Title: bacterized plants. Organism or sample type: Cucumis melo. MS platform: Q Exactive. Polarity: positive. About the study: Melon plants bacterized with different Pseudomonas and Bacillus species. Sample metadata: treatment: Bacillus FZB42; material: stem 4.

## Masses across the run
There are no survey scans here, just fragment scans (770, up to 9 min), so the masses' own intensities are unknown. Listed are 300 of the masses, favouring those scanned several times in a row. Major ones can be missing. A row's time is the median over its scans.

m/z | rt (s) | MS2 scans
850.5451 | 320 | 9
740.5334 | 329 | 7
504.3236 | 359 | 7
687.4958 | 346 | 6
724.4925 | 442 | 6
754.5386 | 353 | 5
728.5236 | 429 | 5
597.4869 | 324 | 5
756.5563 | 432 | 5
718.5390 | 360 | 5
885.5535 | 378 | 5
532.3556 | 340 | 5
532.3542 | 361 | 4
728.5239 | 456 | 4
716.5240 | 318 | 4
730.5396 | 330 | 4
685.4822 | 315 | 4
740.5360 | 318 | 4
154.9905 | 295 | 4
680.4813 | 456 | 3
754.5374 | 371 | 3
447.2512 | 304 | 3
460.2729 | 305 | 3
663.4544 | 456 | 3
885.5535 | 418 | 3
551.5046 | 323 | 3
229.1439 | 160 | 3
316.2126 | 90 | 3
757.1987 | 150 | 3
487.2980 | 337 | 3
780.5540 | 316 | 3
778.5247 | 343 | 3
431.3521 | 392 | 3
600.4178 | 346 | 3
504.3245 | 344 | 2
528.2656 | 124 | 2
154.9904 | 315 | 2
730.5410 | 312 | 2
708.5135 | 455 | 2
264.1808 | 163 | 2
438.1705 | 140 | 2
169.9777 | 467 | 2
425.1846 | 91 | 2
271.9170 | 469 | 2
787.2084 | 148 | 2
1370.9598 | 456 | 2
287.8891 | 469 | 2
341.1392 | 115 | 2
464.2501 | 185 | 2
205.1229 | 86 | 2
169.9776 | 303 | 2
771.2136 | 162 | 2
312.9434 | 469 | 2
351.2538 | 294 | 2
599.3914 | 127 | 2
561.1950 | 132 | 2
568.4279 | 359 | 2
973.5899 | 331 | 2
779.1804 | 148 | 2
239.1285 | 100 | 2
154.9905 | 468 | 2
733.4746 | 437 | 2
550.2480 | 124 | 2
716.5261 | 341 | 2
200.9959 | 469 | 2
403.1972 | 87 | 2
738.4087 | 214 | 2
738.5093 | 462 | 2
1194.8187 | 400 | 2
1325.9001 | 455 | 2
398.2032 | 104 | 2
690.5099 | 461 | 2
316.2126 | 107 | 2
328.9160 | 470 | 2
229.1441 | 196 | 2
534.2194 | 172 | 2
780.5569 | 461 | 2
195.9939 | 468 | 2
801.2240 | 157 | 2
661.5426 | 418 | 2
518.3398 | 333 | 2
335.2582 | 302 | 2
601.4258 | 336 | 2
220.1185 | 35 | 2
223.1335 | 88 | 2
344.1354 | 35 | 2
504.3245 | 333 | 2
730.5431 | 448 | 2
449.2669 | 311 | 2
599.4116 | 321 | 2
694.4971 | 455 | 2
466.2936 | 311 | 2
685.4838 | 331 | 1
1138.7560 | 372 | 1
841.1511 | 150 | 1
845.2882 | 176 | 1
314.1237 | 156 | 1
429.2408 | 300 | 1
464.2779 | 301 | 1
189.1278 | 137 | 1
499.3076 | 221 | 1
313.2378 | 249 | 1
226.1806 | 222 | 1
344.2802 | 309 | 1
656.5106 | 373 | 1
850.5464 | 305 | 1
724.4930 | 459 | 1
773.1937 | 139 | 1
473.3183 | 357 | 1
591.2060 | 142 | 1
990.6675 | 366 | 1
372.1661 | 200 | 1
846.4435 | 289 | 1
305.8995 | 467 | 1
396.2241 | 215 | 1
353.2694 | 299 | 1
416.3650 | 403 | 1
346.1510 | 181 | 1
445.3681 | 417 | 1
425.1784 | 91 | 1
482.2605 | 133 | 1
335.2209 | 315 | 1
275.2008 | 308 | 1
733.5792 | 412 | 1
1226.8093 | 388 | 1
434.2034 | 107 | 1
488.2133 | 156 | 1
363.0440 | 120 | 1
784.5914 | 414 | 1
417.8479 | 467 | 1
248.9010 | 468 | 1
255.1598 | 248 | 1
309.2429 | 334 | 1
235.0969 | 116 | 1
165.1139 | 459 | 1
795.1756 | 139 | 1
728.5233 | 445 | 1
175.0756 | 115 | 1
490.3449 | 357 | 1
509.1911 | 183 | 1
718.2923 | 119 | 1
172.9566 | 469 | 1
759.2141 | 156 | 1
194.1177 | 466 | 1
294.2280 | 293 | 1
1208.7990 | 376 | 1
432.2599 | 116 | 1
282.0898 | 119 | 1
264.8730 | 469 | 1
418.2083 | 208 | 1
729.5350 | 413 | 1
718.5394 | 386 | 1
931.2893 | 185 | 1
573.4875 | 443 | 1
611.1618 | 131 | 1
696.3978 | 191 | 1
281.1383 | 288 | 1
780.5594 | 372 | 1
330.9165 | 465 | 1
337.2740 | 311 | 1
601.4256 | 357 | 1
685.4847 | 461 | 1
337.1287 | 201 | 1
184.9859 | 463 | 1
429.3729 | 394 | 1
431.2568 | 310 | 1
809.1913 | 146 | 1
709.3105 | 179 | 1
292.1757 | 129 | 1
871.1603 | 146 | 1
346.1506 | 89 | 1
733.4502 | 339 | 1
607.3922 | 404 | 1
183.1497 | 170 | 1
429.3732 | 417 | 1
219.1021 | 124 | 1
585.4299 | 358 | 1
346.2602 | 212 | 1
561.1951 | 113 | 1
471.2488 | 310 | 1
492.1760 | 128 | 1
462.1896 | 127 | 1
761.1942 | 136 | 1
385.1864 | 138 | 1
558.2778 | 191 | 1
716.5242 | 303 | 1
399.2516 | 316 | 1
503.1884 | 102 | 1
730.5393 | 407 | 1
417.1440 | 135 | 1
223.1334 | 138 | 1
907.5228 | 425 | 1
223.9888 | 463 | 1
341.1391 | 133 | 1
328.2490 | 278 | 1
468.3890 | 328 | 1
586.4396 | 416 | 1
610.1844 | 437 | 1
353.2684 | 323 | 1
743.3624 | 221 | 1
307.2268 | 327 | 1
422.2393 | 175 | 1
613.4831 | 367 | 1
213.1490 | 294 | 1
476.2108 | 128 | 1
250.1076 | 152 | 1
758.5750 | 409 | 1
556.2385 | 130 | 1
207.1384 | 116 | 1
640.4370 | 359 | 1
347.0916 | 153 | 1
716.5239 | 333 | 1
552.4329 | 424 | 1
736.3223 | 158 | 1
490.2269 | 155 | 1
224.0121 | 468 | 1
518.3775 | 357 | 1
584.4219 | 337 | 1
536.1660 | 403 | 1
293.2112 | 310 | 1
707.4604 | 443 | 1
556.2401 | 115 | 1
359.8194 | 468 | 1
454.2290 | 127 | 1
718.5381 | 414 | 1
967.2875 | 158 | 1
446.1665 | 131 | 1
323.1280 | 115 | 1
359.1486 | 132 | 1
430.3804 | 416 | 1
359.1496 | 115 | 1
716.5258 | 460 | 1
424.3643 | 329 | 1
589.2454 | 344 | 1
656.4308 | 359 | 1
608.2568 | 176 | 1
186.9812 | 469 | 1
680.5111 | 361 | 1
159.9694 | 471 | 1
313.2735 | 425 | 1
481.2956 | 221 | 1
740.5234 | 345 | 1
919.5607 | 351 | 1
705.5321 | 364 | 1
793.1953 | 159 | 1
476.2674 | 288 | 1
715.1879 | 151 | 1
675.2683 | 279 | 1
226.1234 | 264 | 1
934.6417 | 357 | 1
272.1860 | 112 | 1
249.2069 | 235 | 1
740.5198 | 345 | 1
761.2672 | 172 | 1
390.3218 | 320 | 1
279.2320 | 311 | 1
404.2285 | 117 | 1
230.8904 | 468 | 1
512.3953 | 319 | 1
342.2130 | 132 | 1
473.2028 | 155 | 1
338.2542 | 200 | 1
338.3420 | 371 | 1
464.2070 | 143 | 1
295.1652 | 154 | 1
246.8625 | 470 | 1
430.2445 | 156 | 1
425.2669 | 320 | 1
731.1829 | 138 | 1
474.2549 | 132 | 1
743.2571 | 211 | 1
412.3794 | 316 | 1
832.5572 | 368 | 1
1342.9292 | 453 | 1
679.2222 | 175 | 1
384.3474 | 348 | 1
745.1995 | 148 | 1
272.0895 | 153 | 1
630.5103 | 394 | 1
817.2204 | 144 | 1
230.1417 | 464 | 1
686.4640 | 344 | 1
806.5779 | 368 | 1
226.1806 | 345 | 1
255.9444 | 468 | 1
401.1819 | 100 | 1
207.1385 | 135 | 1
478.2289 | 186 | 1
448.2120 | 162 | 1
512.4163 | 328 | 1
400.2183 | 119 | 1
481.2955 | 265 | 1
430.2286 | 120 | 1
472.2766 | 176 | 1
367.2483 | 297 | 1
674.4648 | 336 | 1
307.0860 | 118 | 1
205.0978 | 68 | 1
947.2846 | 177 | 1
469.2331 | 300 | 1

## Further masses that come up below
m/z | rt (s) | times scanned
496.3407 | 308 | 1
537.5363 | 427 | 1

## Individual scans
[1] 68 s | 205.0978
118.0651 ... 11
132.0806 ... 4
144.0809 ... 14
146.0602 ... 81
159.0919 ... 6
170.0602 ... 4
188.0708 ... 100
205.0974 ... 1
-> Neutral formula C11H12N2O2 ([M+H]+); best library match Tryptophan, SMILES NC(Cc1c[nH]c2ccccc12)C(=O)O. The spectrum does not separate it from O=C(O)CNCc1c[nH]c2ccccc12. Class: Organoheterocyclic compounds / Indoles and derivatives.
Peak formulas, by exact mass:
- 118.0651 C8H8N+ (loss of C3H5NO2)
- 132.0806 C9H10N+ (loss of C2H3NO2)
- 144.0809 C10H10N+ (loss of CH3NO2)
- 146.0602 C9H8NO+ (loss of C2H5NO)
- 159.0919 C10H11N2+ (loss of CH2O2)
- 170.0602 C11H8NO+ (loss of H2O + NH3)
- 188.0708 C11H10NO2+ (loss of NH3)
- 205.0974 precursor

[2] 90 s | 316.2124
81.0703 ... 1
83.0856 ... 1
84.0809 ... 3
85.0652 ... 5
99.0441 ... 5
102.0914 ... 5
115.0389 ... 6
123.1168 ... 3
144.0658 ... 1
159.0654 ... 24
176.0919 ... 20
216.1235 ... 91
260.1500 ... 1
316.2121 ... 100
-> Tentatively COC(=O)CCC(=O)OCCN1C(C)(C)CC(O)CC1(C)C (C16H29NO5, [M+H]+). Confidence 0.66.
Peak formulas, by exact mass:
- 85.0652 C5H9O+
- 99.0441 C5H7O2+
- 102.0914 C5H12NO+
- 115.0389 C5H7O3+
- 159.0654 C7H11O4+
- 176.0919 C7H14NO4+
- 216.1235 C10H18NO4+
- 316.2121 precursor
Ranked candidates for C16H29NO5 [M+H]+:
- COC(=O)CCC(=O)OCCN1C(C)(C)CC(O)CC1(C)C 0.66
- C=C(CC(=O)OC)OOCCN1C(C)(C)CC(O)CC1(C)C 0.06
- COC(=O)CCC(=O)OCCN1C(C)(C)CCC(O)C1(C)C 0.03
- other 0.25

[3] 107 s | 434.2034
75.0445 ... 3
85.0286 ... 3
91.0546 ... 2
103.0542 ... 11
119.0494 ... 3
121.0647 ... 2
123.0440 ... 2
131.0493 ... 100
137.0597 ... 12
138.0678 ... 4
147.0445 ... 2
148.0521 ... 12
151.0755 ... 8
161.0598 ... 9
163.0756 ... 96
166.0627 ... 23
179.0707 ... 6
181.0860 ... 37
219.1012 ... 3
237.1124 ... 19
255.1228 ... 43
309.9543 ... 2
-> Tentatively COc1cc(C=CCO)ccc1OC(CO)COC1OC(CO)C(O)C(O)C1O or a related isomer (C19H28O10, [M+NH4]+). Confidence 0.52.
Peak formulas, by exact mass:
- 103.0542 C8H7+
- 131.0493 C9H7O+
- 137.0597 C8H9O2+
- 148.0521 C9H8O2+•
- 151.0755 C9H11O2+
- 161.0598 C10H9O2+
- 163.0756 C10H11O2+
- 166.0627 C9H10O3+•
- 179.0707 C10H11O3+
- 181.0860 C10H13O3+
- 237.1124 C13H17O4+
- 255.1228 C13H19O5+
Ranked candidates for C19H28O10 [M+NH4]+:
- COc1cc(C=CCO)ccc1OC(CO)COC1OC(CO)C(O)C(O)C1O 0.28
- COc1cc(C=CCOC(CO)COC2OC(CO)C(O)C(O)C2O)ccc1O 0.13
- other 0.59

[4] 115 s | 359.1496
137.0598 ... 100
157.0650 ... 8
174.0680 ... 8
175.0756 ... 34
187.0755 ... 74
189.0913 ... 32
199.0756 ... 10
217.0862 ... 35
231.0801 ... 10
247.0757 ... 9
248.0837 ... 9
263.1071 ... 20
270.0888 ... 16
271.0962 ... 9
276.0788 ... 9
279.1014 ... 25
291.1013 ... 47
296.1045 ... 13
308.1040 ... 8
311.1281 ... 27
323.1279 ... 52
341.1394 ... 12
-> C20H22O6, seen as [M+H]+. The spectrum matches pinoresinol, c1cc(O)c(OC)cc1C1OCC2C(c3ccc(O)c(OC)c3)OCC12 (MSI level 2). Belongs to Lignans, neolignans and related compounds / Furanoid lignans.
Peak formulas, by exact mass:
- 137.0598 C8H9O2+
- 157.0650 C11H9O+
- 175.0756 C11H11O2+
- 187.0755 C12H11O2+
- 189.0913 C12H13O2+
- 199.0756 C13H11O2+
- 217.0862 C13H13O3+
- 231.0801 C17H11O+
- 247.0757 C17H11O2+
- 263.1071 C18H15O2+
- 270.0888 C16H14O4+•
- 271.0962 C16H15O4+ (loss of C4H8O2)
- 279.1014 C18H15O3+
- 291.1013 C19H15O3+
- 296.1045 C18H16O4+•
- 311.1281 C19H19O4+ (loss of CH4O2)
- 323.1279 C20H19O4+ (loss of 2 H2O)
- 341.1394 C20H21O5+ (loss of H2O)

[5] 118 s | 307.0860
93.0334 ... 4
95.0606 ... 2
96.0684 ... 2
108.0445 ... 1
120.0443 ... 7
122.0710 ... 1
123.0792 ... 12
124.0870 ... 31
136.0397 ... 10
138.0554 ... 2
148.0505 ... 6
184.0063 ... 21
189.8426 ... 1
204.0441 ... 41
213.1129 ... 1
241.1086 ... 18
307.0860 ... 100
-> [M+H]+ of C13H14N4O3S, probably Cc1cc(C)nc(NS(=O)(=O)c2ccc(NC=O)cc2)n1. Confidence 0.73. Class: Benzene and substituted derivatives.
Peak formulas, by exact mass:
- 93.0334 C6H5O+
- 120.0443 C7H6NO+ (*c1ccc(NC=O)cc1)
- 123.0792 C6H9N3+•
- 124.0870 C6H10N3+ (*Nc1nc(C)cc(C)n1)
- 136.0397 C7H6NO2+
- 138.0554 C7H8NO2+
- 148.0505 C7H6N3O+
- 184.0063 C7H6NO3S+ (*S(=O)(=O)c1ccc(NC=O)cc1)
- 204.0441 C6H10N3O3S+
- 241.1086 C13H13N4O+ (loss of H2O2S)
- 307.0860 precursor
Ranked candidates for C13H14N4O3S [M+H]+:
- Cc1cc(C)nc(NS(=O)(=O)c2ccc(NC=O)cc2)n1 0.73
- other 0.27

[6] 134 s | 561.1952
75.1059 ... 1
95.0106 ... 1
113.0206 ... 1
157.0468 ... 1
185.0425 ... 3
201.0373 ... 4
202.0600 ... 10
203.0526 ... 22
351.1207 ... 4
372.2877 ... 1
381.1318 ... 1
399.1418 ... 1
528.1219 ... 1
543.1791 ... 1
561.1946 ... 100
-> Tentatively COc1cc(C(OC2OC(CO)C(O)C(O)C2O)C(CO)Oc2ccc(C=CCO)cc2OC)ccc1O or a related isomer (C26H34O12, [M+Na]+). Confidence 0.53. Class: Organooxygen compounds.
Peak formulas, by exact mass:
- 95.0106 C3H4NaO2+
- 113.0206 C3H6NaO3+
- 185.0425 C6H10NaO5+
- 201.0373 C6H10NaO6+
- 202.0600 C10H11NaO3+•
- 203.0526 C6H12NaO6+
- 351.1207 C19H20NaO5+
- 381.1318 C20H22NaO6+
- 399.1418 C20H24NaO7+
- 561.1946 precursor
Ranked candidates for C26H34O12 [M+Na]+:
- COc1cc(C(OC2OC(CO)C(O)C(O)C2O)C(CO)Oc2ccc(C=CCO)cc2OC)ccc1O 0.23
- COc1ccc(C(OC2OC(CO)C(O)C(O)C2O)C(CO)Oc2ccc(C=CCO)cc2OC)cc1O 0.10
- Citrusin A, COc1cc(C=CCO)ccc1OC(CO)C(O)c1ccc(OC2OC(CO)C(O)C(O)C2O)c(OC)c1 0.06
- COc1cc(C(O)C(COC2OC(CO)C(O)C(O)C2O)Oc2ccc(C=CCO)cc2OC)ccc1O 0.05
- other 0.56

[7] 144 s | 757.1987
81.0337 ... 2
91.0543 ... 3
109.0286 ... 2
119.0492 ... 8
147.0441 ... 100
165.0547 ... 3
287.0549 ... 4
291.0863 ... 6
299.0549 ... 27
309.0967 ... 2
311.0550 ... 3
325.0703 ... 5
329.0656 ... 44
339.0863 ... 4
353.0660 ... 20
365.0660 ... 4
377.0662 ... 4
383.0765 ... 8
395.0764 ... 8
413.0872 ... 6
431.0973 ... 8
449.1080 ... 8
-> Isoorientin 2''-[p-coumaroyl-(->6)-glucoside], O=C(C=Cc1ccc(O)cc1)OCC1OC(OC2C(c3c(O)cc4oc(-c5ccc(O)c(O)c5)cc(=O)c4c3O)OC(CO)C(O)C2O)C(O)C(O)C1O or a close isomer (C36H36O18, [M+H]+). Confidence 0.99. Class: Flavonoids.
Peak formulas, by exact mass:
- 119.0492 C8H7O+
- 147.0441 C9H7O2+
- 291.0863 C15H15O6+
- 299.0549 C16H11O6+
- 325.0703 C18H13O6+
- 329.0656 C17H13O7+
- 353.0660 C19H13O7+
- 383.0765 C20H15O8+
- 395.0764 C21H15O8+
- 413.0872 C21H17O9+
- 431.0973 C21H19O10+
- 449.1080 C21H21O11+
Ranked candidates for C36H36O18 [M+H]+:
- Isoorientin 2''-[p-coumaroyl-(->6)-glucoside], O=C(C=Cc1ccc(O)cc1)OCC1OC(OC2C(c3c(O)cc4oc(-c5ccc(O)c(O)c5)cc(=O)c4c3O)OC(CO)C(O)C2O)C(O)C(O)C1O 0.10
- O=C(C=Cc1ccc(O)cc1)OCC1OC(Oc2cc3oc(-c4ccc(O)c(O)c4)cc(=O)c3c(O)c2C2OC(CO)C(O)C(O)C2O)C(O)C(O)C1O (in silico) 0.07
- other 0.83

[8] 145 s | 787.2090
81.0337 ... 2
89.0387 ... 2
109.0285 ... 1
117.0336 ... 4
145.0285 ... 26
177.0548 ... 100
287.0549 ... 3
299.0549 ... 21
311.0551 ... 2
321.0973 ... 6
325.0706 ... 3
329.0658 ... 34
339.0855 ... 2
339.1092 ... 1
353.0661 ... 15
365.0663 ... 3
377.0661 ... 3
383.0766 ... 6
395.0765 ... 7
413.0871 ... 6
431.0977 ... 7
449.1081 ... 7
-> COc1cc(C=CC(=O)OCC2OC(OC3C(c4c(O)cc5oc(-c6ccc(O)c(O)c6)cc(=O)c5c4O)OC(CO)C(O)C3O)C(O)C(O)C2O)ccc1O or a close isomer (C37H38O19, [M+H]+). Confidence 0.99. Class: Flavonoids.
Peak formulas, by exact mass:
- 117.0336 C8H5O+
- 145.0285 C9H5O2+
- 177.0548 C10H9O3+
- 299.0549 C16H11O6+
- 321.0973 C16H17O7+
- 329.0658 C17H13O7+
- 353.0661 C19H13O7+
- 383.0766 C20H15O8+
- 395.0765 C21H15O8+
- 413.0871 C21H17O9+
- 431.0977 C21H19O10+
- 449.1081 C21H21O11+
Ranked candidates for C37H38O19 [M+H]+:
- COc1cc(C=CC(=O)OCC2OC(OC3C(c4c(O)cc5oc(-c6ccc(O)c(O)c6)cc(=O)c5c4O)OC(CO)C(O)C3O)C(O)C(O)C2O)ccc1O 0.19
- 7-O-(6-feruoylglucosyl)isoorientin, COc1cc(C=CC(=O)OCC2OC(Oc3cc4oc(-c5ccc(O)c(O)c5)cc(=O)c4c(O)c3C3OC(CO)C(O)C(O)C3O)C(O)C(O)C2O)ccc1O 0.08
- other 0.73

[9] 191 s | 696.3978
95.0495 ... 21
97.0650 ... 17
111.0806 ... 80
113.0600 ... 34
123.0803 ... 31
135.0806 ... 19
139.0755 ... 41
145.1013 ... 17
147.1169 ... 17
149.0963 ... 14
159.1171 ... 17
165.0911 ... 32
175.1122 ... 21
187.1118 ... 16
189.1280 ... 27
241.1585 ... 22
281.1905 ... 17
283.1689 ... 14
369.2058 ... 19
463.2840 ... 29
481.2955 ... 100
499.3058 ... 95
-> Level 3: C36H54O12 | [M+NH4]+ | arvenin III or isomer | CC(C)(O)C=CC(=O)C(C)(O)C1C(O)CC2(C)C3CC=C4C(CC(OC5OC(CO)C(O)C(O)C5O)C(=O)C4(C)C)C3(C)C(=O)CC12C. Belongs to Lipids and lipid-like molecules / Steroids and steroid derivatives.
Peak formulas, by exact mass:
- 95.0495 C6H7O+
- 97.0650 C6H9O+
- 111.0806 C7H11O+
- 113.0600 C6H9O2+
- 123.0803 C8H11O+
- 135.0806 C9H11O+
- 139.0755 C8H11O2+
- 145.1013 C11H13+
- 147.1169 C11H15+
- 149.0963 C10H13O+
- 159.1171 C12H15+
- 175.1122 C12H15O+
- 187.1118 C13H15O+
- 189.1280 C13H17O+
- 241.1585 C17H21O+
- 369.2058 C23H29O4+
- 499.3058 C30H43O6+

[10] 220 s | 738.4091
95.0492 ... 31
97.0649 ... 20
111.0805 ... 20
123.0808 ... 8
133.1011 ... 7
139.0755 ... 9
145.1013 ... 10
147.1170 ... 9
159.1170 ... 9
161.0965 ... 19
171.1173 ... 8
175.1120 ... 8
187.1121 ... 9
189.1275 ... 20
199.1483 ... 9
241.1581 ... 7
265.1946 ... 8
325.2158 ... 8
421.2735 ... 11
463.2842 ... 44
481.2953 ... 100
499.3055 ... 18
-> Level 2: Cucurbitacin B 2-O-beta-D-glucoside | C38H56O13 | [M+NH4]+ | CC(=O)OC(C)(C)C=CC(=O)C(C)(O)C1C(O)CC2(C)C3CC=C4C(CC(OC5OC(CO)C(O)C(O)C5O)C(=O)C4(C)C)C3(C)C(=O)CC12C Stereochemistry is not determined. Class: Lipids and lipid-like molecules / Steroids and steroid derivatives.
Peak formulas, by exact mass:
- 95.0492 C6H7O+
- 97.0649 C6H9O+
- 111.0805 C7H11O+
- 123.0808 C8H11O+
- 133.1011 C10H13+
- 139.0755 C8H11O2+
- 145.1013 C11H13+
- 147.1170 C11H15+
- 159.1170 C12H15+
- 161.0965 C11H13O+
- 171.1173 C13H15+
- 175.1120 C12H15O+
- 187.1121 C13H15O+
- 189.1275 C13H17O+
- 199.1483 C15H19+
- 241.1581 C17H21O+
- 265.1946 C20H25+
- 325.2158 C22H29O2+
- 421.2735 C28H37O3+
- 481.2953 C30H41O5+

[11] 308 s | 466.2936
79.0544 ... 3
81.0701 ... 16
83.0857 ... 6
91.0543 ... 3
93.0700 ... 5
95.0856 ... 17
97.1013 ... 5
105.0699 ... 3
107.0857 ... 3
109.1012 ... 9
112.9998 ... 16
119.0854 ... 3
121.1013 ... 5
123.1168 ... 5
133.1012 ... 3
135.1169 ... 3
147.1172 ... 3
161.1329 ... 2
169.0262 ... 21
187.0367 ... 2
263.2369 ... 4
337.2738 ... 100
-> Tentatively CCCCCC=CCC=CCCCCCCCC(=O)OCC(O)COP(=O)(O)OC or a related isomer (C22H41O7P, [M+NH4]+). Confidence 0.52. Class: Glycerophospholipids.
Peak formulas, by exact mass:
- 81.0701 C6H9+
- 83.0857 C6H11+
- 93.0700 C7H9+
- 95.0856 C7H11+
- 97.1013 C7H13+
- 109.1012 C8H13+
- 112.9998 CH6O4P+
- 121.1013 C9H13+
- 123.1168 C9H15+
- 169.0262 C4H10O5P+
- 263.2369 C18H31O+
- 337.2738 C21H37O3+

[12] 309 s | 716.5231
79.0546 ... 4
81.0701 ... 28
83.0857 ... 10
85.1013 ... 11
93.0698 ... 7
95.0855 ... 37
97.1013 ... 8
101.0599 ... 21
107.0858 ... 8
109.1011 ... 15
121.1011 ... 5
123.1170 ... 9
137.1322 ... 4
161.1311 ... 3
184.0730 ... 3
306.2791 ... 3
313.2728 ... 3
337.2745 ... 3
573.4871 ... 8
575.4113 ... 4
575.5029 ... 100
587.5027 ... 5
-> Lipid: PE 34:2 (C39H74NO8P, [M+H]+).
Peak formulas, by exact mass:
- 81.0701 C6H9+
- 83.0857 C6H11+
- 85.1013 C6H13+
- 93.0698 C7H9+
- 95.0855 C7H11+
- 97.1013 C7H13+
- 101.0599 C5H9O2+
- 107.0858 C8H11+
- 109.1011 C8H13+
- 121.1011 C9H13+
- 123.1170 C9H15+
- 137.1322 C10H17+
- 573.4871 C37H65O4+
- 575.5029 C37H67O4+
- 587.5027 C38H67O4+

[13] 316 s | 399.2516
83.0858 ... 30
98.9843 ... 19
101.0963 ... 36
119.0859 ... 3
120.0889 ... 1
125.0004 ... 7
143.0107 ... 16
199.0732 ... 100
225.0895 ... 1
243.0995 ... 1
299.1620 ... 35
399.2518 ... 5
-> Tri(butoxyethyl)phosphate, C18H39O7P, [M+H]+, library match (level 2). SMILES CCCCOCCOP(=O)(OCCOCCCC)OCCOCCCC. (Organic acids and derivatives > Organic phosphoric acids and derivatives).
Peak formulas, by exact mass:
- 83.0858 C6H11+
- 98.9843 H4O4P+
- 101.0963 C6H13O+ (*CCOCCCC)
- 125.0004 C2H6O4P+
- 143.0107 C2H8O5P+
- 199.0732 C6H16O5P+
- 225.0895 C8H18O5P+
- 243.0995 C8H20O6P+
- 299.1620 C12H28O6P+ (*OP(=O)(OCCOCCCC)OCCOCCCC)
- 399.2518 precursor

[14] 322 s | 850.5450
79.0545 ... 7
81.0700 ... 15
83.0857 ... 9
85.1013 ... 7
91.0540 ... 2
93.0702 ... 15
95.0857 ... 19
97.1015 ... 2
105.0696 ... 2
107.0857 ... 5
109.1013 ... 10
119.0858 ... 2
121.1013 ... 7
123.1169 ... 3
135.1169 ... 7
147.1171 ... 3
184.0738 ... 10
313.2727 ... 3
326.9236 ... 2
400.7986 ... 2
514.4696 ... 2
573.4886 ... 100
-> phosphatidylinositol; PI 34:3; C43H77O13P; [M+NH4]+.
Peak formulas, by exact mass:
- 79.0545 C6H7+
- 81.0700 C6H9+
- 83.0857 C6H11+
- 85.1013 C6H13+
- 93.0702 C7H9+
- 95.0857 C7H11+
- 107.0857 C8H11+
- 109.1013 C8H13+
- 121.1013 C9H13+
- 135.1169 C10H15+
- 573.4886 C37H65O4+

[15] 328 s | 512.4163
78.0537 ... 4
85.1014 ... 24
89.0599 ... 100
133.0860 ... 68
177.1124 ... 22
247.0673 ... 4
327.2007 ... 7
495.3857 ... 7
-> Tentatively Dodecylheptaglycol, CCCCCCCCCCCCOCCOCCOCCOCCOCCOCCOCCO or a related isomer (C26H54O8, [M+NH4]+). Confidence 0.69. Class: Organooxygen compounds.
Peak formulas, by exact mass:
- 85.1014 C6H13+
- 89.0599 C4H9O2+
- 133.0860 C6H13O3+
- 177.1124 C8H17O4+
- 327.2007 C14H31O8+

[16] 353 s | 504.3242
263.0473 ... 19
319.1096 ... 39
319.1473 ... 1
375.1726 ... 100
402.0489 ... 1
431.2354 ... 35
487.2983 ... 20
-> Tentatively CC(C)(C)c1cc2c(c(C(C)(C)C)c1)OP(=O)(O)Oc1c(cc(C(C)(C)C)cc1C(C)(C)C)C2 (C29H43O4P, [M+NH4]+). Confidence 0.63.
Peak formulas, by exact mass:
- 263.0473 C13H12O4P+
- 319.1096 C17H20O4P+
- 375.1726 C21H28O4P+
- 431.2354 C25H36O4P+ (loss of C4H11N)
- 487.2983 C29H44O4P+ (loss of NH3)
Ranked candidates for C29H43O4P [M+NH4]+:
- CC(C)(C)c1cc2c(c(C(C)(C)C)c1)OP(=O)(O)Oc1c(cc(C(C)(C)C)cc1C(C)(C)C)C2 0.63
- other 0.37

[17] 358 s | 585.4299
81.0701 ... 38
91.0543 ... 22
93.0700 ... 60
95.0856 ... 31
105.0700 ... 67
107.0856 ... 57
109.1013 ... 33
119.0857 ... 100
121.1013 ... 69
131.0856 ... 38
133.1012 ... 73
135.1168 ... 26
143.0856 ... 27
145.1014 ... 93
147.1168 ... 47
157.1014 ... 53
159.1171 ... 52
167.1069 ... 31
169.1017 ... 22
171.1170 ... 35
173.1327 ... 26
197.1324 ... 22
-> Tentative: Antheraxanthin (C40H56O3, [M+H]+), C(=CC=C(C)C=CC12OC1(C)CC(O)CC2(C)C)C(C)=CC=CC=C(C)C=CC=C(C)C=CC1=C(C)CC(O)CC1(C)C, or a close isomer. Class: Lipids and lipid-like molecules / Prenol lipids.
Peak formulas, by exact mass:
- 93.0700 C7H9+
- 95.0856 C7H11+
- 105.0700 C8H9+
- 107.0856 C8H11+
- 109.1013 C8H13+
- 119.0857 C9H11+
- 121.1013 C9H13+
- 131.0856 C10H11+
- 133.1012 C10H13+
- 135.1168 C10H15+
- 143.0856 C11H11+
- 145.1014 C11H13+
- 147.1168 C11H15+
- 157.1014 C12H13+
- 159.1171 C12H15+
- 169.1017 C13H13+
- 171.1170 C13H15+
- 173.1327 C13H17+
- 197.1324 C15H17+

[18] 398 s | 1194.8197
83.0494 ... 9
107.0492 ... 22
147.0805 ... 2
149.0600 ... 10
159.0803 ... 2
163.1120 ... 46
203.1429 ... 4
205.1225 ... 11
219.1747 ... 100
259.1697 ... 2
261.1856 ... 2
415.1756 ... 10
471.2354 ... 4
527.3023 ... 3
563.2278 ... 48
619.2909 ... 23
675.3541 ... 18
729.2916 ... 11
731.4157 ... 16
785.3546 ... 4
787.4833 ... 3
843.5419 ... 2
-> [M+NH4]+ of C73H108O12, probably Antioxidant 1010, CC(C)(C)c1cc(CCC(=O)OCC(COC(=O)CCc2cc(C(C)(C)C)c(O)c(C(C)(C)C)c2)(COC(=O)CCc2cc(C(C)(C)C)c(O)c(C(C)(C)C)c2)COC(=O)CCc2cc(C(C)(C)C)c(O)c(C(C)(C)C)c2)cc(C(C)(C)C)c1O. Confidence 0.85.
Peak formulas, by exact mass:
- 83.0494 C5H7O+
- 107.0492 C7H7O+ hydroxybenzyl
- 149.0600 C9H9O2+
- 163.1120 C11H15O+
- 203.1429 C14H19O+
- 205.1225 C13H17O2+
- 219.1747 C15H23O+ (*Cc1cc(C(C)(C)C)c(O)c(C(C)(C)C)c1)
- 415.1756 C23H27O7+
- 675.3541 C40H51O9+
- 729.2916 C41H45O12+
- 731.4157 C44H59O9+
- 785.3546 C45H53O12+
Ranked candidates for C73H108O12 [M+NH4]+:
- Antioxidant 1010, CC(C)(C)c1cc(CCC(=O)OCC(COC(=O)CCc2cc(C(C)(C)C)c(O)c(C(C)(C)C)c2)(COC(=O)CCc2cc(C(C)(C)C)c(O)c(C(C)(C)C)c2)COC(=O)CCc2cc(C(C)(C)C)c(O)c(C(C)(C)C)c2)cc(C(C)(C)C)c1O 0.85
- other 0.15

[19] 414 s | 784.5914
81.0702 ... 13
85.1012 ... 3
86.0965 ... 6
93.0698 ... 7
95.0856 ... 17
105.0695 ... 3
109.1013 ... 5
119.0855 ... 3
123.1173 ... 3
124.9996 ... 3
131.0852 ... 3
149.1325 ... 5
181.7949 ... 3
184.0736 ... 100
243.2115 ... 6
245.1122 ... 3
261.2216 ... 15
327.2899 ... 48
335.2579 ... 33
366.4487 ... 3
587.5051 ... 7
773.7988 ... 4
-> Fragments are those of a monogalactosyldiacylglycerol. Mass fits MGDG 17:0_18:3, C44H78O10, as [M+NH4]+.
Peak formulas, by exact mass:
- 81.0702 C6H9+
- 93.0698 C7H9+
- 95.0856 C7H11+
- 109.1013 C8H13+
- 149.1325 C11H17+
- 243.2115 C18H27+
- 261.2216 C18H29O+
- 327.2899 C20H39O3+
- 335.2579 C21H35O3+
- 587.5051 C38H67O4+

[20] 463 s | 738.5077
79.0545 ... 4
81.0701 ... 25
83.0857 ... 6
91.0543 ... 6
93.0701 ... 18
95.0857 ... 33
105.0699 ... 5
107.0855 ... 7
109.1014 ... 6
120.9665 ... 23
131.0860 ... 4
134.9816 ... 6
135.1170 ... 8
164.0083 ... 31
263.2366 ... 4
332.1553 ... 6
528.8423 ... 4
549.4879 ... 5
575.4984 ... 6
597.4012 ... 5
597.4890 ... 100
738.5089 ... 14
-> PE 36:5, C41H72NO8P, [M+H]+; phosphatidylethanolamine by its class-specific fragments.
Peak formulas, by exact mass:
- 81.0701 C6H9+
- 83.0857 C6H11+
- 91.0543 C7H7+
- 93.0701 C7H9+
- 95.0857 C7H11+
- 105.0699 C8H9+
- 107.0855 C8H11+
- 109.1014 C8H13+
- 131.0860 C10H11+
- 135.1170 C10H15+
- 263.2366 C18H31O+
- 549.4879 C35H65O4+
- 597.4890 C39H65O4+
- 738.5089 precursor

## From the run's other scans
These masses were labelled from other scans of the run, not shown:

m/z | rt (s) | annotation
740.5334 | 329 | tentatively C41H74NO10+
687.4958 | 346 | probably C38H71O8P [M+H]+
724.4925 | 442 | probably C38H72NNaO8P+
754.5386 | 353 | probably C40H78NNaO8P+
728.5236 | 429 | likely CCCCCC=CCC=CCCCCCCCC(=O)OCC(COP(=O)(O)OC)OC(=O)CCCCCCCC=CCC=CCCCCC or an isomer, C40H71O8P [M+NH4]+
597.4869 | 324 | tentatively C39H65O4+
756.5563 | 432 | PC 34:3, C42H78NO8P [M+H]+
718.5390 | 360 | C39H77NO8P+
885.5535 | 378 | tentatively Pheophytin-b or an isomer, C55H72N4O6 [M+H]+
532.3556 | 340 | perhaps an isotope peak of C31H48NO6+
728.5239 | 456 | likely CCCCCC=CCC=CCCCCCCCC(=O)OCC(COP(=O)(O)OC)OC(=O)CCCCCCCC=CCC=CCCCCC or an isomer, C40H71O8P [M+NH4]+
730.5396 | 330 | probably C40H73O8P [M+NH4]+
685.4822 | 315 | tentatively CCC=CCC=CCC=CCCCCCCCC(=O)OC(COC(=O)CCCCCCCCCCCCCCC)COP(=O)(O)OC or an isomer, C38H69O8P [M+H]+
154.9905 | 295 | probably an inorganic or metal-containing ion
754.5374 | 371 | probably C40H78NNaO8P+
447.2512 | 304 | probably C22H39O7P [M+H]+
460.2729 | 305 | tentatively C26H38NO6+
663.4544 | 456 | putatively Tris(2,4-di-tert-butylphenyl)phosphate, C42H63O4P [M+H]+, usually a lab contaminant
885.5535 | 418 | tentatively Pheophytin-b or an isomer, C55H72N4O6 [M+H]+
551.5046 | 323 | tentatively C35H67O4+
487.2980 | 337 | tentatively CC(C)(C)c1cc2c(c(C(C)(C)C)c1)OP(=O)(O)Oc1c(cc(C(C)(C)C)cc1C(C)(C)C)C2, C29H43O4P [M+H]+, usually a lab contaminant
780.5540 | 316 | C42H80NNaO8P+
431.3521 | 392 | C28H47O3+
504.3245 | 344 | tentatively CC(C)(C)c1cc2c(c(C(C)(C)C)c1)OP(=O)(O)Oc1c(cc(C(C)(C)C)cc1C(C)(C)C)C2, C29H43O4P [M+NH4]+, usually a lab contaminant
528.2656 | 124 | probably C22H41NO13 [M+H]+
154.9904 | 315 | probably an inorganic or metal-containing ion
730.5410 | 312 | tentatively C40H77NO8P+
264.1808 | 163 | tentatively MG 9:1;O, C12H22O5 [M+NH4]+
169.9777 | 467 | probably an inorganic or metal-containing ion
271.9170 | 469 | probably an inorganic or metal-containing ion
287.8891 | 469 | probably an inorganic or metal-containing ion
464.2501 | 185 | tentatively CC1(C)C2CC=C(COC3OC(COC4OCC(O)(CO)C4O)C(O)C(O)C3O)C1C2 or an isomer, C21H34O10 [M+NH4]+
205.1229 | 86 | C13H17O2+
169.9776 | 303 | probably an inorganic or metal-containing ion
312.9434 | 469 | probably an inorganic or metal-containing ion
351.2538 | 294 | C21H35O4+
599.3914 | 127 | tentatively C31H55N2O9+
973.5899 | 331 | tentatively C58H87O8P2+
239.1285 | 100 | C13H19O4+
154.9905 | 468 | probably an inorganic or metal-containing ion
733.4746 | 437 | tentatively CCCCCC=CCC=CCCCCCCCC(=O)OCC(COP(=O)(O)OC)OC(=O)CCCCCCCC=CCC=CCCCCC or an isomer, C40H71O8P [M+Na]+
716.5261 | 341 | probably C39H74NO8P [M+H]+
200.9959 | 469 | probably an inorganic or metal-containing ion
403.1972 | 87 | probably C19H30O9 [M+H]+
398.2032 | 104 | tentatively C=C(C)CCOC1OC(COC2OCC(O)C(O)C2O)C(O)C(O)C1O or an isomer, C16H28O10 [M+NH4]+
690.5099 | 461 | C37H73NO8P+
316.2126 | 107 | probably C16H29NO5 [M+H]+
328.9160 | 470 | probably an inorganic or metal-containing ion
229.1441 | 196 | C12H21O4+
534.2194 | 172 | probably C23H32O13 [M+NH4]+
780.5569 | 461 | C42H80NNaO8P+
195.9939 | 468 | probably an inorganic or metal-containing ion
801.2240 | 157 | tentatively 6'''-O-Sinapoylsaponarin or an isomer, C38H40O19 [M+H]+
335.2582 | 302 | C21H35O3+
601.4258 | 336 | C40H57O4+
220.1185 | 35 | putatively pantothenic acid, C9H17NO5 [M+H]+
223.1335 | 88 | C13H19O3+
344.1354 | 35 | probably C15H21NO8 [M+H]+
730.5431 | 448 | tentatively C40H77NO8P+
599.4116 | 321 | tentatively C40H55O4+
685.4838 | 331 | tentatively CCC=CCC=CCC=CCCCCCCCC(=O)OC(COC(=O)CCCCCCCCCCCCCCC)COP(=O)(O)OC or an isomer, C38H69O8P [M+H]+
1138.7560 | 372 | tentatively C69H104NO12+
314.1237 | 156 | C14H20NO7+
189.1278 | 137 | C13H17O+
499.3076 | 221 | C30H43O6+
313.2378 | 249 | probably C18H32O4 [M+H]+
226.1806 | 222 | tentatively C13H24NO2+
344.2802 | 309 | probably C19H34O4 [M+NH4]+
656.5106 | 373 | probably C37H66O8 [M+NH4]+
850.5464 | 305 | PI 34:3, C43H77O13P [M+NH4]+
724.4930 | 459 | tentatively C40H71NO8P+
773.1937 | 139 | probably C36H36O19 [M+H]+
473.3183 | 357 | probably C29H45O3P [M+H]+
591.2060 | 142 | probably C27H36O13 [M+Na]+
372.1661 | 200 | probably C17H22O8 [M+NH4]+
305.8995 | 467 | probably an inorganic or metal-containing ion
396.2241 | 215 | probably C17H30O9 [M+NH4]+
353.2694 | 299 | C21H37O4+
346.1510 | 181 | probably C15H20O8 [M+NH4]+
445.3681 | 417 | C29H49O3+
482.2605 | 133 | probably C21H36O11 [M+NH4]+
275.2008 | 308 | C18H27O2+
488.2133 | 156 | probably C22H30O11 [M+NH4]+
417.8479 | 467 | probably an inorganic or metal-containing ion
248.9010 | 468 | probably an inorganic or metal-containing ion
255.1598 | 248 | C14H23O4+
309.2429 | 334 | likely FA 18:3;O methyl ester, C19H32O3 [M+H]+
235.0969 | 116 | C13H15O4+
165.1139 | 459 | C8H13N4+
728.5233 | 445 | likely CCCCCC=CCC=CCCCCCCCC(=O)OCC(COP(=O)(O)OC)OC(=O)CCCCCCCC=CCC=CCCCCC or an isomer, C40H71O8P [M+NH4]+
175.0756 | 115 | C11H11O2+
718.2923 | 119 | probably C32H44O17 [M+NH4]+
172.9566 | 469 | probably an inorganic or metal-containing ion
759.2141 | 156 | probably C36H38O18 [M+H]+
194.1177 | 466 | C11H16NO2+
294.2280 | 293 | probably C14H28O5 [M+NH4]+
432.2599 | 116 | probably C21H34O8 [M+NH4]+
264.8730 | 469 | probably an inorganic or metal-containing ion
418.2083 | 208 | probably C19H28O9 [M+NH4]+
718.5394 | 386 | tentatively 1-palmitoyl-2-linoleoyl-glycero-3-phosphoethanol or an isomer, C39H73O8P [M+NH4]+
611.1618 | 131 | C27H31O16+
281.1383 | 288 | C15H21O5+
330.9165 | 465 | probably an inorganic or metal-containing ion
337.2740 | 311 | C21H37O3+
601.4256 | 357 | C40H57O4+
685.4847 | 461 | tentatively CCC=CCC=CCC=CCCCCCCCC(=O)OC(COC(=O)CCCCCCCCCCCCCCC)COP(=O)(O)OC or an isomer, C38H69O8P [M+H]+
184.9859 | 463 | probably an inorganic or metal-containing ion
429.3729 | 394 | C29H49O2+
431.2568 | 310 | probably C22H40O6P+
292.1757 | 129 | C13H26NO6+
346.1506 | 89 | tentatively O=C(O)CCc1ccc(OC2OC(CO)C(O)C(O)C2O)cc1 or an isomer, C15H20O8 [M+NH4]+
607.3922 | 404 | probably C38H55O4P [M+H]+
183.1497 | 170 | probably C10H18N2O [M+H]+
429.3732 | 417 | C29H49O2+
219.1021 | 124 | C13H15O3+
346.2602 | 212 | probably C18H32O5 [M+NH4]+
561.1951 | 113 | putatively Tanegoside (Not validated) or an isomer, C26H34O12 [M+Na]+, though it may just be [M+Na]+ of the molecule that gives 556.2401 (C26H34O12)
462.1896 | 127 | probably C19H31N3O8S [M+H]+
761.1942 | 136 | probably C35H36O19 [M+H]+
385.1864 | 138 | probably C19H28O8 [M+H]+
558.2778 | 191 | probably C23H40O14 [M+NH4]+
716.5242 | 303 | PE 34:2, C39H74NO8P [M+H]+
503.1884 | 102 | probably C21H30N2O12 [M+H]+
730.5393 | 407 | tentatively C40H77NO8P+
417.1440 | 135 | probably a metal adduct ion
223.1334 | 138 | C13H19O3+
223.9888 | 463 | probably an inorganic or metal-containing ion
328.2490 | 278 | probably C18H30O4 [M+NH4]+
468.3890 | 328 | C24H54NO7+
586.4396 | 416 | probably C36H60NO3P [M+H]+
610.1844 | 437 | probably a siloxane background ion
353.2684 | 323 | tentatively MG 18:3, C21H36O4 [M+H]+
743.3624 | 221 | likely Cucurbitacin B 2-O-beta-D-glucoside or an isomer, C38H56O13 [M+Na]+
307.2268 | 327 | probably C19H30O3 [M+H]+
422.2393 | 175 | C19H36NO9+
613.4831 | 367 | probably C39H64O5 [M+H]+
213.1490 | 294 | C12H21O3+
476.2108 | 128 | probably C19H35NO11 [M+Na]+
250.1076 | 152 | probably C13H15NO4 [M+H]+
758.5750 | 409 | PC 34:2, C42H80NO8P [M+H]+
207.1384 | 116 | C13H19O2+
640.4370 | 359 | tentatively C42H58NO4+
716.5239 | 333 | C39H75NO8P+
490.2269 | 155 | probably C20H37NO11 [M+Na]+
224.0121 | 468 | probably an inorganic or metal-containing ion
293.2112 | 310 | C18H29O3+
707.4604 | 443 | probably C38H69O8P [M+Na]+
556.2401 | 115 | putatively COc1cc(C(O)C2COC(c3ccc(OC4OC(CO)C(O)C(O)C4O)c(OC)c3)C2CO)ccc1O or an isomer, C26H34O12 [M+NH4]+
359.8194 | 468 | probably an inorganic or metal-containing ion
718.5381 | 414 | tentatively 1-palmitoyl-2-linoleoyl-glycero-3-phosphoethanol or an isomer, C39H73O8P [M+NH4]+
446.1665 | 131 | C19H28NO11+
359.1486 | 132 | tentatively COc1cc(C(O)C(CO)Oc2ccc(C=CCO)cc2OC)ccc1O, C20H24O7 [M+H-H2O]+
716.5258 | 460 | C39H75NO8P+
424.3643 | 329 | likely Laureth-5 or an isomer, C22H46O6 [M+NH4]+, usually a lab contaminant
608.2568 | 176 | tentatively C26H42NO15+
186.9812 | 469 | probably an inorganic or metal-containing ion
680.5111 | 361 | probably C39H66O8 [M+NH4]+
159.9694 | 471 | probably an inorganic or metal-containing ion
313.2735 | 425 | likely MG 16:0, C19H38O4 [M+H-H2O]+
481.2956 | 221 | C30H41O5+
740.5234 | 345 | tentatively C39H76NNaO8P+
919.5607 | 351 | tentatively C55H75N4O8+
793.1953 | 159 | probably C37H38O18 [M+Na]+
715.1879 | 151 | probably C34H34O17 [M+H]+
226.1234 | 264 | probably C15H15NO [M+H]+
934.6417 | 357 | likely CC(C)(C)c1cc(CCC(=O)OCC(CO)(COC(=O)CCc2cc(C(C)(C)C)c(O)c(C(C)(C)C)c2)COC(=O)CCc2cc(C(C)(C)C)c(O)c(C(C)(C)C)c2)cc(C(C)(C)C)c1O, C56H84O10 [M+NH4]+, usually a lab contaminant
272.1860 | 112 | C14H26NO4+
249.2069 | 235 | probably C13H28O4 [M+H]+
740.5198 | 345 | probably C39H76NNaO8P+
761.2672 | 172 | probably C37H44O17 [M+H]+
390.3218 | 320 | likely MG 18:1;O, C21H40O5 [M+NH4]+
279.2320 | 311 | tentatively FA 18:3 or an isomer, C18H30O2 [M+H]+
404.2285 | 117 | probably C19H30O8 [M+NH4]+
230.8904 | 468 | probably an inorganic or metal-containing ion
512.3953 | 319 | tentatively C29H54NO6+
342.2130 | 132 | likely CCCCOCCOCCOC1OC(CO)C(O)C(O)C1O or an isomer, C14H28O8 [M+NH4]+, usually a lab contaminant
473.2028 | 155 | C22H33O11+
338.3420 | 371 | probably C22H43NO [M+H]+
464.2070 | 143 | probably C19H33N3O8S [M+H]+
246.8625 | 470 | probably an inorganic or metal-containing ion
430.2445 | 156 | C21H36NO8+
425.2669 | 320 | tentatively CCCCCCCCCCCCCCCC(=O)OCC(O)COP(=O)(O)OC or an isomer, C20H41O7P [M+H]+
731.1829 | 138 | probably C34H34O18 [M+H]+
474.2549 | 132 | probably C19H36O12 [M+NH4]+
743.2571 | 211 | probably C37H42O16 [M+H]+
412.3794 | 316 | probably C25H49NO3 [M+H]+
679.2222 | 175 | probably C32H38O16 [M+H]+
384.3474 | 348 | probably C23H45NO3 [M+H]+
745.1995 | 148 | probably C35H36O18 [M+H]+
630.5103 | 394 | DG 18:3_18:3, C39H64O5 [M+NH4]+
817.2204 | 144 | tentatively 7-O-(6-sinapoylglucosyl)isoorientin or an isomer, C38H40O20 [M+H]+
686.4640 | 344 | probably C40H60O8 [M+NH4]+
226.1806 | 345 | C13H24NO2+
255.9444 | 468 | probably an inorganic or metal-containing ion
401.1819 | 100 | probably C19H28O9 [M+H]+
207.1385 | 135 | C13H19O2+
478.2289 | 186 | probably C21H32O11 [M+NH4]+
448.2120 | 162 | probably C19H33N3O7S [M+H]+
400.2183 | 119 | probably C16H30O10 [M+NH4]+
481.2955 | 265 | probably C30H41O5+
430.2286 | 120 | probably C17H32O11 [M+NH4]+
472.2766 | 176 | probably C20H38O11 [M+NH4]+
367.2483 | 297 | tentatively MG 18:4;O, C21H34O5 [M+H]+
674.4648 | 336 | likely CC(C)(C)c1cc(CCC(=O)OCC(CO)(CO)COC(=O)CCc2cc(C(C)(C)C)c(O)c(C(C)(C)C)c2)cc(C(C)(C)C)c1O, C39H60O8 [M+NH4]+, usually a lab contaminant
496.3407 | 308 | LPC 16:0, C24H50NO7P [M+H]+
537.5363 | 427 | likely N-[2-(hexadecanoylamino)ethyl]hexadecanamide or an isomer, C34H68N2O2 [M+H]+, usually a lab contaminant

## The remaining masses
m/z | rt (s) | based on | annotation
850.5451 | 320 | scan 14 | PI 34:3, C43H77O13P [M+NH4]+
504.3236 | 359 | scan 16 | tentatively CC(C)(C)c1cc2c(c(C(C)(C)C)c1)OP(=O)(O)Oc1c(cc(C(C)(C)C)cc1C(C)(C)C)C2, C29H43O4P [M+NH4]+, usually a lab contaminant
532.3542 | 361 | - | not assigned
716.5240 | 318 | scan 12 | PE 34:2, C39H74NO8P [M+H]+
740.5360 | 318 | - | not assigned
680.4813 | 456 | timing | probably [M+NH4]+ of the molecule that gives 663.4544 (putatively Tris(2,4-di-tert-butylphenyl)phosphate), usually a lab contaminant
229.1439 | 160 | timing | probably [M+H-H2O]+ of the molecule that gives 264.1808 (tentatively MG 9:1;O)
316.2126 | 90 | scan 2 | tentatively COC(=O)CCC(=O)OCCN1C(C)(C)CC(O)CC1(C)C, C16H29NO5 [M+H]+, usually a lab contaminant
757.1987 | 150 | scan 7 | Isoorientin 2''-[p-coumaroyl-(->6)-glucoside] or an isomer, C36H36O18 [M+H]+
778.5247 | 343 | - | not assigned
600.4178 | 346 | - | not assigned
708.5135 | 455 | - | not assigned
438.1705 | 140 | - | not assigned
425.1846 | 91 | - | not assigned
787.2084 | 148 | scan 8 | COc1cc(C=CC(=O)OCC2OC(OC3C(c4c(O)cc5oc(-c6ccc(O)c(O)c6)cc(=O)c5c4O)OC(CO)C(O)C3O)C(O)C(O)C2O)ccc1O or an isomer, C37H38O19 [M+H]+
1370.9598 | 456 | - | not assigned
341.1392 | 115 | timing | probably [M+H-H2O]+ of the molecule that gives 359.1496 (putatively pinoresinol)
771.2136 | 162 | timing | probably [M+H]+ of the molecule that gives 793.1953 (C37H38O18)
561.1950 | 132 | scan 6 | tentatively COc1cc(C(OC2OC(CO)C(O)C(O)C2O)C(CO)Oc2ccc(C=CCO)cc2OC)ccc1O or an isomer, C26H34O12 [M+Na]+
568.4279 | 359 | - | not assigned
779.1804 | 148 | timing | probably [M+Na]+ of the molecule that gives 757.1987 (C36H36O18)
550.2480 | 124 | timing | probably [M+Na]+ of the molecule that gives 528.2656 (C22H41NO13)
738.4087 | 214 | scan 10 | putatively Cucurbitacin B 2-O-beta-D-glucoside or an isomer, C38H56O13 [M+NH4]+
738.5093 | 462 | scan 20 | PE 36:5, C41H72NO8P [M+H]+
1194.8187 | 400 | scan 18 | likely Antioxidant 1010, C73H108O12 [M+NH4]+, usually a lab contaminant
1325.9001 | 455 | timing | probably [2M+H]+ of the molecule that gives 663.4544 (putatively Tris(2,4-di-tert-butylphenyl)phosphate), usually a lab contaminant
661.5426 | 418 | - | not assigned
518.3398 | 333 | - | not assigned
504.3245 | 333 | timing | probably [M+NH4]+ of the molecule that gives 487.2980 (C29H43O4P), usually a lab contaminant
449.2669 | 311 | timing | probably [M+H]+ of the molecule that gives 466.2936 (tentatively CCCCCC=CCC=CCCCCCCCC(=O)OCC(O)COP(=O)(O)OC or an isomer)
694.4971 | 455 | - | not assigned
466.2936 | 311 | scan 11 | tentatively CCCCCC=CCC=CCCCCCCCC(=O)OCC(O)COP(=O)(O)OC or an isomer, C22H41O7P [M+NH4]+
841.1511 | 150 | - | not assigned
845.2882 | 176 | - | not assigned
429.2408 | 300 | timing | probably [M+H-H2O]+ of the molecule that gives 447.2512 (C22H39O7P)
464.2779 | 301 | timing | probably [M+NH4]+ of the molecule that gives 447.2512 (C22H39O7P)
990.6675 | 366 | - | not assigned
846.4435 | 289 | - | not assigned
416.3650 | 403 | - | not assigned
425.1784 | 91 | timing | probably [M+Na]+ of the molecule that gives 403.1972 (C19H30O9)
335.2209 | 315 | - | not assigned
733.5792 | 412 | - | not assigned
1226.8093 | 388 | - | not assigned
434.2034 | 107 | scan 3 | tentatively COc1cc(C=CCO)ccc1OC(CO)COC1OC(CO)C(O)C(O)C1O or an isomer, C19H28O10 [M+NH4]+
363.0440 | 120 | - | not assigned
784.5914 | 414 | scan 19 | MGDG 17:0_18:3, C44H78O10 [M+NH4]+
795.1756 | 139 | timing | probably [M+Na]+ of the molecule that gives 773.1937 (C36H36O19)
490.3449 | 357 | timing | probably [M+NH4]+ of the molecule that gives 473.3183 (C29H45O3P)
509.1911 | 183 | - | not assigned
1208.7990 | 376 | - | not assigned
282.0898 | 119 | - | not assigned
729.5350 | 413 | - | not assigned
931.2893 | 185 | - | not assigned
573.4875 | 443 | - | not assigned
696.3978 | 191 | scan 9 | tentatively arvenin III or an isomer, C36H54O12 [M+NH4]+
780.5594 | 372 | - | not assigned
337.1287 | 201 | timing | probably [M+H-H2O]+ of the molecule that gives 372.1661 (C17H22O8)
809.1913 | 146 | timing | probably [M+Na]+ of the molecule that gives 787.2084 (C37H38O19)
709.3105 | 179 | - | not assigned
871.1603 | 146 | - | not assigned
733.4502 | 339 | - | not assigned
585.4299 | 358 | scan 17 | tentatively Antheraxanthin or an isomer, C40H56O3 [M+H]+
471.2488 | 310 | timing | probably [M+Na]+ of the molecule that gives 466.2936 (tentatively CCCCCC=CCC=CCCCCCCCC(=O)OCC(O)COP(=O)(O)OC or an isomer)
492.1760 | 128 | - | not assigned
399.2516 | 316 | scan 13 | putatively Tri(butoxyethyl)phosphate, C18H39O7P [M+H]+, usually a lab contaminant
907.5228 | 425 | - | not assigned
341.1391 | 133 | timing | probably [M+H-2H2O]+ of the molecule that gives 359.1486 (tentatively COc1cc(C(O)C(CO)Oc2ccc(C=CCO)cc2OC)ccc1O)
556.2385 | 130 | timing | probably [M+NH4]+ of the molecule that gives 561.1950 (C26H34O12)
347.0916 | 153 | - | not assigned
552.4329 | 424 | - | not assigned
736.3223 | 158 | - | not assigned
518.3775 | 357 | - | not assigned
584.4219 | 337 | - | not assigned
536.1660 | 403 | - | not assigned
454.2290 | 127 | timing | probably [M+H]+ of the molecule that gives 476.2108 (C19H35NO11)
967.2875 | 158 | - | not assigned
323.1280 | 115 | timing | probably [M+H-2H2O]+ of the molecule that gives 359.1496 (putatively pinoresinol)
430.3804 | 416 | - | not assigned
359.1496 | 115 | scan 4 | putatively pinoresinol, C20H22O6 [M+H]+
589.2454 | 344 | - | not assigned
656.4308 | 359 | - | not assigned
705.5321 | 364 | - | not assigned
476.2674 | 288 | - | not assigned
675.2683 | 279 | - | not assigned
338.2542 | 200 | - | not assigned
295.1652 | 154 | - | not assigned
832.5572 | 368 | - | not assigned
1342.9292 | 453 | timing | probably [2M+NH4]+ of the molecule that gives 663.4544 (putatively Tris(2,4-di-tert-butylphenyl)phosphate), usually a lab contaminant
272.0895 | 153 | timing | probably [M+Na]+ of the molecule that gives 250.1076 (C13H15NO4)
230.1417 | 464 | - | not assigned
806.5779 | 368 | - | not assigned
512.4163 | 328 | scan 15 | tentatively Dodecylheptaglycol or an isomer, C26H54O8 [M+NH4]+, usually a lab contaminant
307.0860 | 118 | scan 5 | likely Cc1cc(C)nc(NS(=O)(=O)c2ccc(NC=O)cc2)n1, C13H14N4O3S [M+H]+
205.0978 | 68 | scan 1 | putatively Tryptophan or an isomer, C11H12N2O2 [M+H]+
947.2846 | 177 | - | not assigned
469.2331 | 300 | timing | probably [M+Na]+ of the molecule that gives 447.2512 (C22H39O7P)

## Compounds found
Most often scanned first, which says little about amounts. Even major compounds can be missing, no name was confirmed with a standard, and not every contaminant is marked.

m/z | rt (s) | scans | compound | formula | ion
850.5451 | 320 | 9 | PI 34:3 | C43H77O13P | [M+NH4]+
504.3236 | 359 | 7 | tentatively CC(C)(C)c1cc2c(c(C(C)(C)C)c1)OP(=O)(O)Oc1c(cc(C(C)(C)C)cc1C(C)(C)C)C2, usually a lab contaminant | C29H43O4P | [M+NH4]+
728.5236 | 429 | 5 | likely CCCCCC=CCC=CCCCCCCCC(=O)OCC(COP(=O)(O)OC)OC(=O)CCCCCCCC=CCC=CCCCCC or an isomer | C40H71O8P | [M+NH4]+
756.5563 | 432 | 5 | PC 34:3 | C42H78NO8P | [M+H]+
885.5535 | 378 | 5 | tentatively Pheophytin-b or an isomer | C55H72N4O6 | [M+H]+
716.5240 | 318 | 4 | PE 34:2 | C39H74NO8P | [M+H]+
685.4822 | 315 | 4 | tentatively CCC=CCC=CCC=CCCCCCCCC(=O)OC(COC(=O)CCCCCCCCCCCCCCC)COP(=O)(O)OC or an isomer | C38H69O8P | [M+H]+
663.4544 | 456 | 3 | putatively Tris(2,4-di-tert-butylphenyl)phosphate, usually a lab contaminant | C42H63O4P | [M+H]+
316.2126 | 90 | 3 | tentatively COC(=O)CCC(=O)OCCN1C(C)(C)CC(O)CC1(C)C, usually a lab contaminant | C16H29NO5 | [M+H]+
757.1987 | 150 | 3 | Isoorientin 2''-[p-coumaroyl-(->6)-glucoside] or an isomer | C36H36O18 | [M+H]+
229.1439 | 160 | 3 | tentatively MG 9:1;O | C12H22O5 | probably [M+H-H2O]+
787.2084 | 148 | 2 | COc1cc(C=CC(=O)OCC2OC(OC3C(c4c(O)cc5oc(-c6ccc(O)c(O)c6)cc(=O)c5c4O)OC(CO)C(O)C3O)C(O)C(O)C2O)ccc1O or an isomer | C37H38O19 | [M+H]+
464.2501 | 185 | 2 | tentatively CC1(C)C2CC=C(COC3OC(COC4OCC(O)(CO)C4O)C(O)C(O)C3O)C1C2 or an isomer | C21H34O10 | [M+NH4]+
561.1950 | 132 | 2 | tentatively COc1cc(C(OC2OC(CO)C(O)C(O)C2O)C(CO)Oc2ccc(C=CCO)cc2OC)ccc1O or an isomer | C26H34O12 | [M+Na]+
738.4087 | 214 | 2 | putatively Cucurbitacin B 2-O-beta-D-glucoside or an isomer | C38H56O13 | [M+NH4]+
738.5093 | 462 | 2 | PE 36:5 | C41H72NO8P | [M+H]+
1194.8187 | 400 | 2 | likely Antioxidant 1010, usually a lab contaminant | C73H108O12 | [M+NH4]+
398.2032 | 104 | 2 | tentatively C=C(C)CCOC1OC(COC2OCC(O)C(O)C2O)C(O)C(O)C1O or an isomer | C16H28O10 | [M+NH4]+
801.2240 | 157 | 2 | tentatively 6'''-O-Sinapoylsaponarin or an isomer | C38H40O19 | [M+H]+
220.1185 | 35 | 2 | putatively pantothenic acid | C9H17NO5 | [M+H]+
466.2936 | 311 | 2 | tentatively CCCCCC=CCC=CCCCCCCCC(=O)OCC(O)COP(=O)(O)OC or an isomer | C22H41O7P | [M+NH4]+
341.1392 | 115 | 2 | putatively pinoresinol | C20H22O6 | probably [M+H-H2O]+
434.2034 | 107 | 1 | tentatively COc1cc(C=CCO)ccc1OC(CO)COC1OC(CO)C(O)C(O)C1O or an isomer | C19H28O10 | [M+NH4]+
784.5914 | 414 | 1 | MGDG 17:0_18:3 | C44H78O10 | [M+NH4]+
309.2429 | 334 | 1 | likely FA 18:3;O methyl ester | C19H32O3 | [M+H]+
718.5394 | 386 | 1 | tentatively 1-palmitoyl-2-linoleoyl-glycero-3-phosphoethanol or an isomer | C39H73O8P | [M+NH4]+
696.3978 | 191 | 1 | tentatively arvenin III or an isomer | C36H54O12 | [M+NH4]+
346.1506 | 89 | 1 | tentatively O=C(O)CCc1ccc(OC2OC(CO)C(O)C(O)C2O)cc1 or an isomer | C15H20O8 | [M+NH4]+
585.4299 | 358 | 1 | tentatively Antheraxanthin or an isomer | C40H56O3 | [M+H]+
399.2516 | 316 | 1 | putatively Tri(butoxyethyl)phosphate, usually a lab contaminant | C18H39O7P | [M+H]+
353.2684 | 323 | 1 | tentatively MG 18:3 | C21H36O4 | [M+H]+
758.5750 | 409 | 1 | PC 34:2 | C42H80NO8P | [M+H]+
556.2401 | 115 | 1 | putatively COc1cc(C(O)C2COC(c3ccc(OC4OC(CO)C(O)C(O)C4O)c(OC)c3)C2CO)ccc1O or an isomer | C26H34O12 | [M+NH4]+
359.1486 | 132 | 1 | tentatively COc1cc(C(O)C(CO)Oc2ccc(C=CCO)cc2OC)ccc1O | C20H24O7 | [M+H-H2O]+
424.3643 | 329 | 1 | likely Laureth-5 or an isomer, usually a lab contaminant | C22H46O6 | [M+NH4]+
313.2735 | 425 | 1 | likely MG 16:0 | C19H38O4 | [M+H-H2O]+
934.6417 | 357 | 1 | likely CC(C)(C)c1cc(CCC(=O)OCC(CO)(COC(=O)CCc2cc(C(C)(C)C)c(O)c(C(C)(C)C)c2)COC(=O)CCc2cc(C(C)(C)C)c(O)c(C(C)(C)C)c2)cc(C(C)(C)C)c1O, usually a lab contaminant | C56H84O10 | [M+NH4]+
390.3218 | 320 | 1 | likely MG 18:1;O | C21H40O5 | [M+NH4]+
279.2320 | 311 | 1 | tentatively FA 18:3 or an isomer | C18H30O2 | [M+H]+
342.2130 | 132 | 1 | likely CCCCOCCOCCOC1OC(CO)C(O)C(O)C1O or an isomer, usually a lab contaminant | C14H28O8 | [M+NH4]+
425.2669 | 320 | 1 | tentatively CCCCCCCCCCCCCCCC(=O)OCC(O)COP(=O)(O)OC or an isomer | C20H41O7P | [M+H]+
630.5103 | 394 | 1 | DG 18:3_18:3 | C39H64O5 | [M+NH4]+
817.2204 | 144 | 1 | tentatively 7-O-(6-sinapoylglucosyl)isoorientin or an isomer | C38H40O20 | [M+H]+
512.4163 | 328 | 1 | tentatively Dodecylheptaglycol or an isomer, usually a lab contaminant | C26H54O8 | [M+NH4]+
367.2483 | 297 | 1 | tentatively MG 18:4;O | C21H34O5 | [M+H]+
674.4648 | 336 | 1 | likely CC(C)(C)c1cc(CCC(=O)OCC(CO)(CO)COC(=O)CCc2cc(C(C)(C)C)c(O)c(C(C)(C)C)c2)cc(C(C)(C)C)c1O, usually a lab contaminant | C39H60O8 | [M+NH4]+
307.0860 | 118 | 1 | likely Cc1cc(C)nc(NS(=O)(=O)c2ccc(NC=O)cc2)n1 | C13H14N4O3S | [M+H]+
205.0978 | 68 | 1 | putatively Tryptophan or an isomer | C11H12N2O2 | [M+H]+
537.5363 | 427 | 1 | likely N-[2-(hexadecanoylamino)ethyl]hexadecanamide or an isomer, usually a lab contaminant | C34H68N2O2 | [M+H]+
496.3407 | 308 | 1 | LPC 16:0 | C24H50NO7P | [M+H]+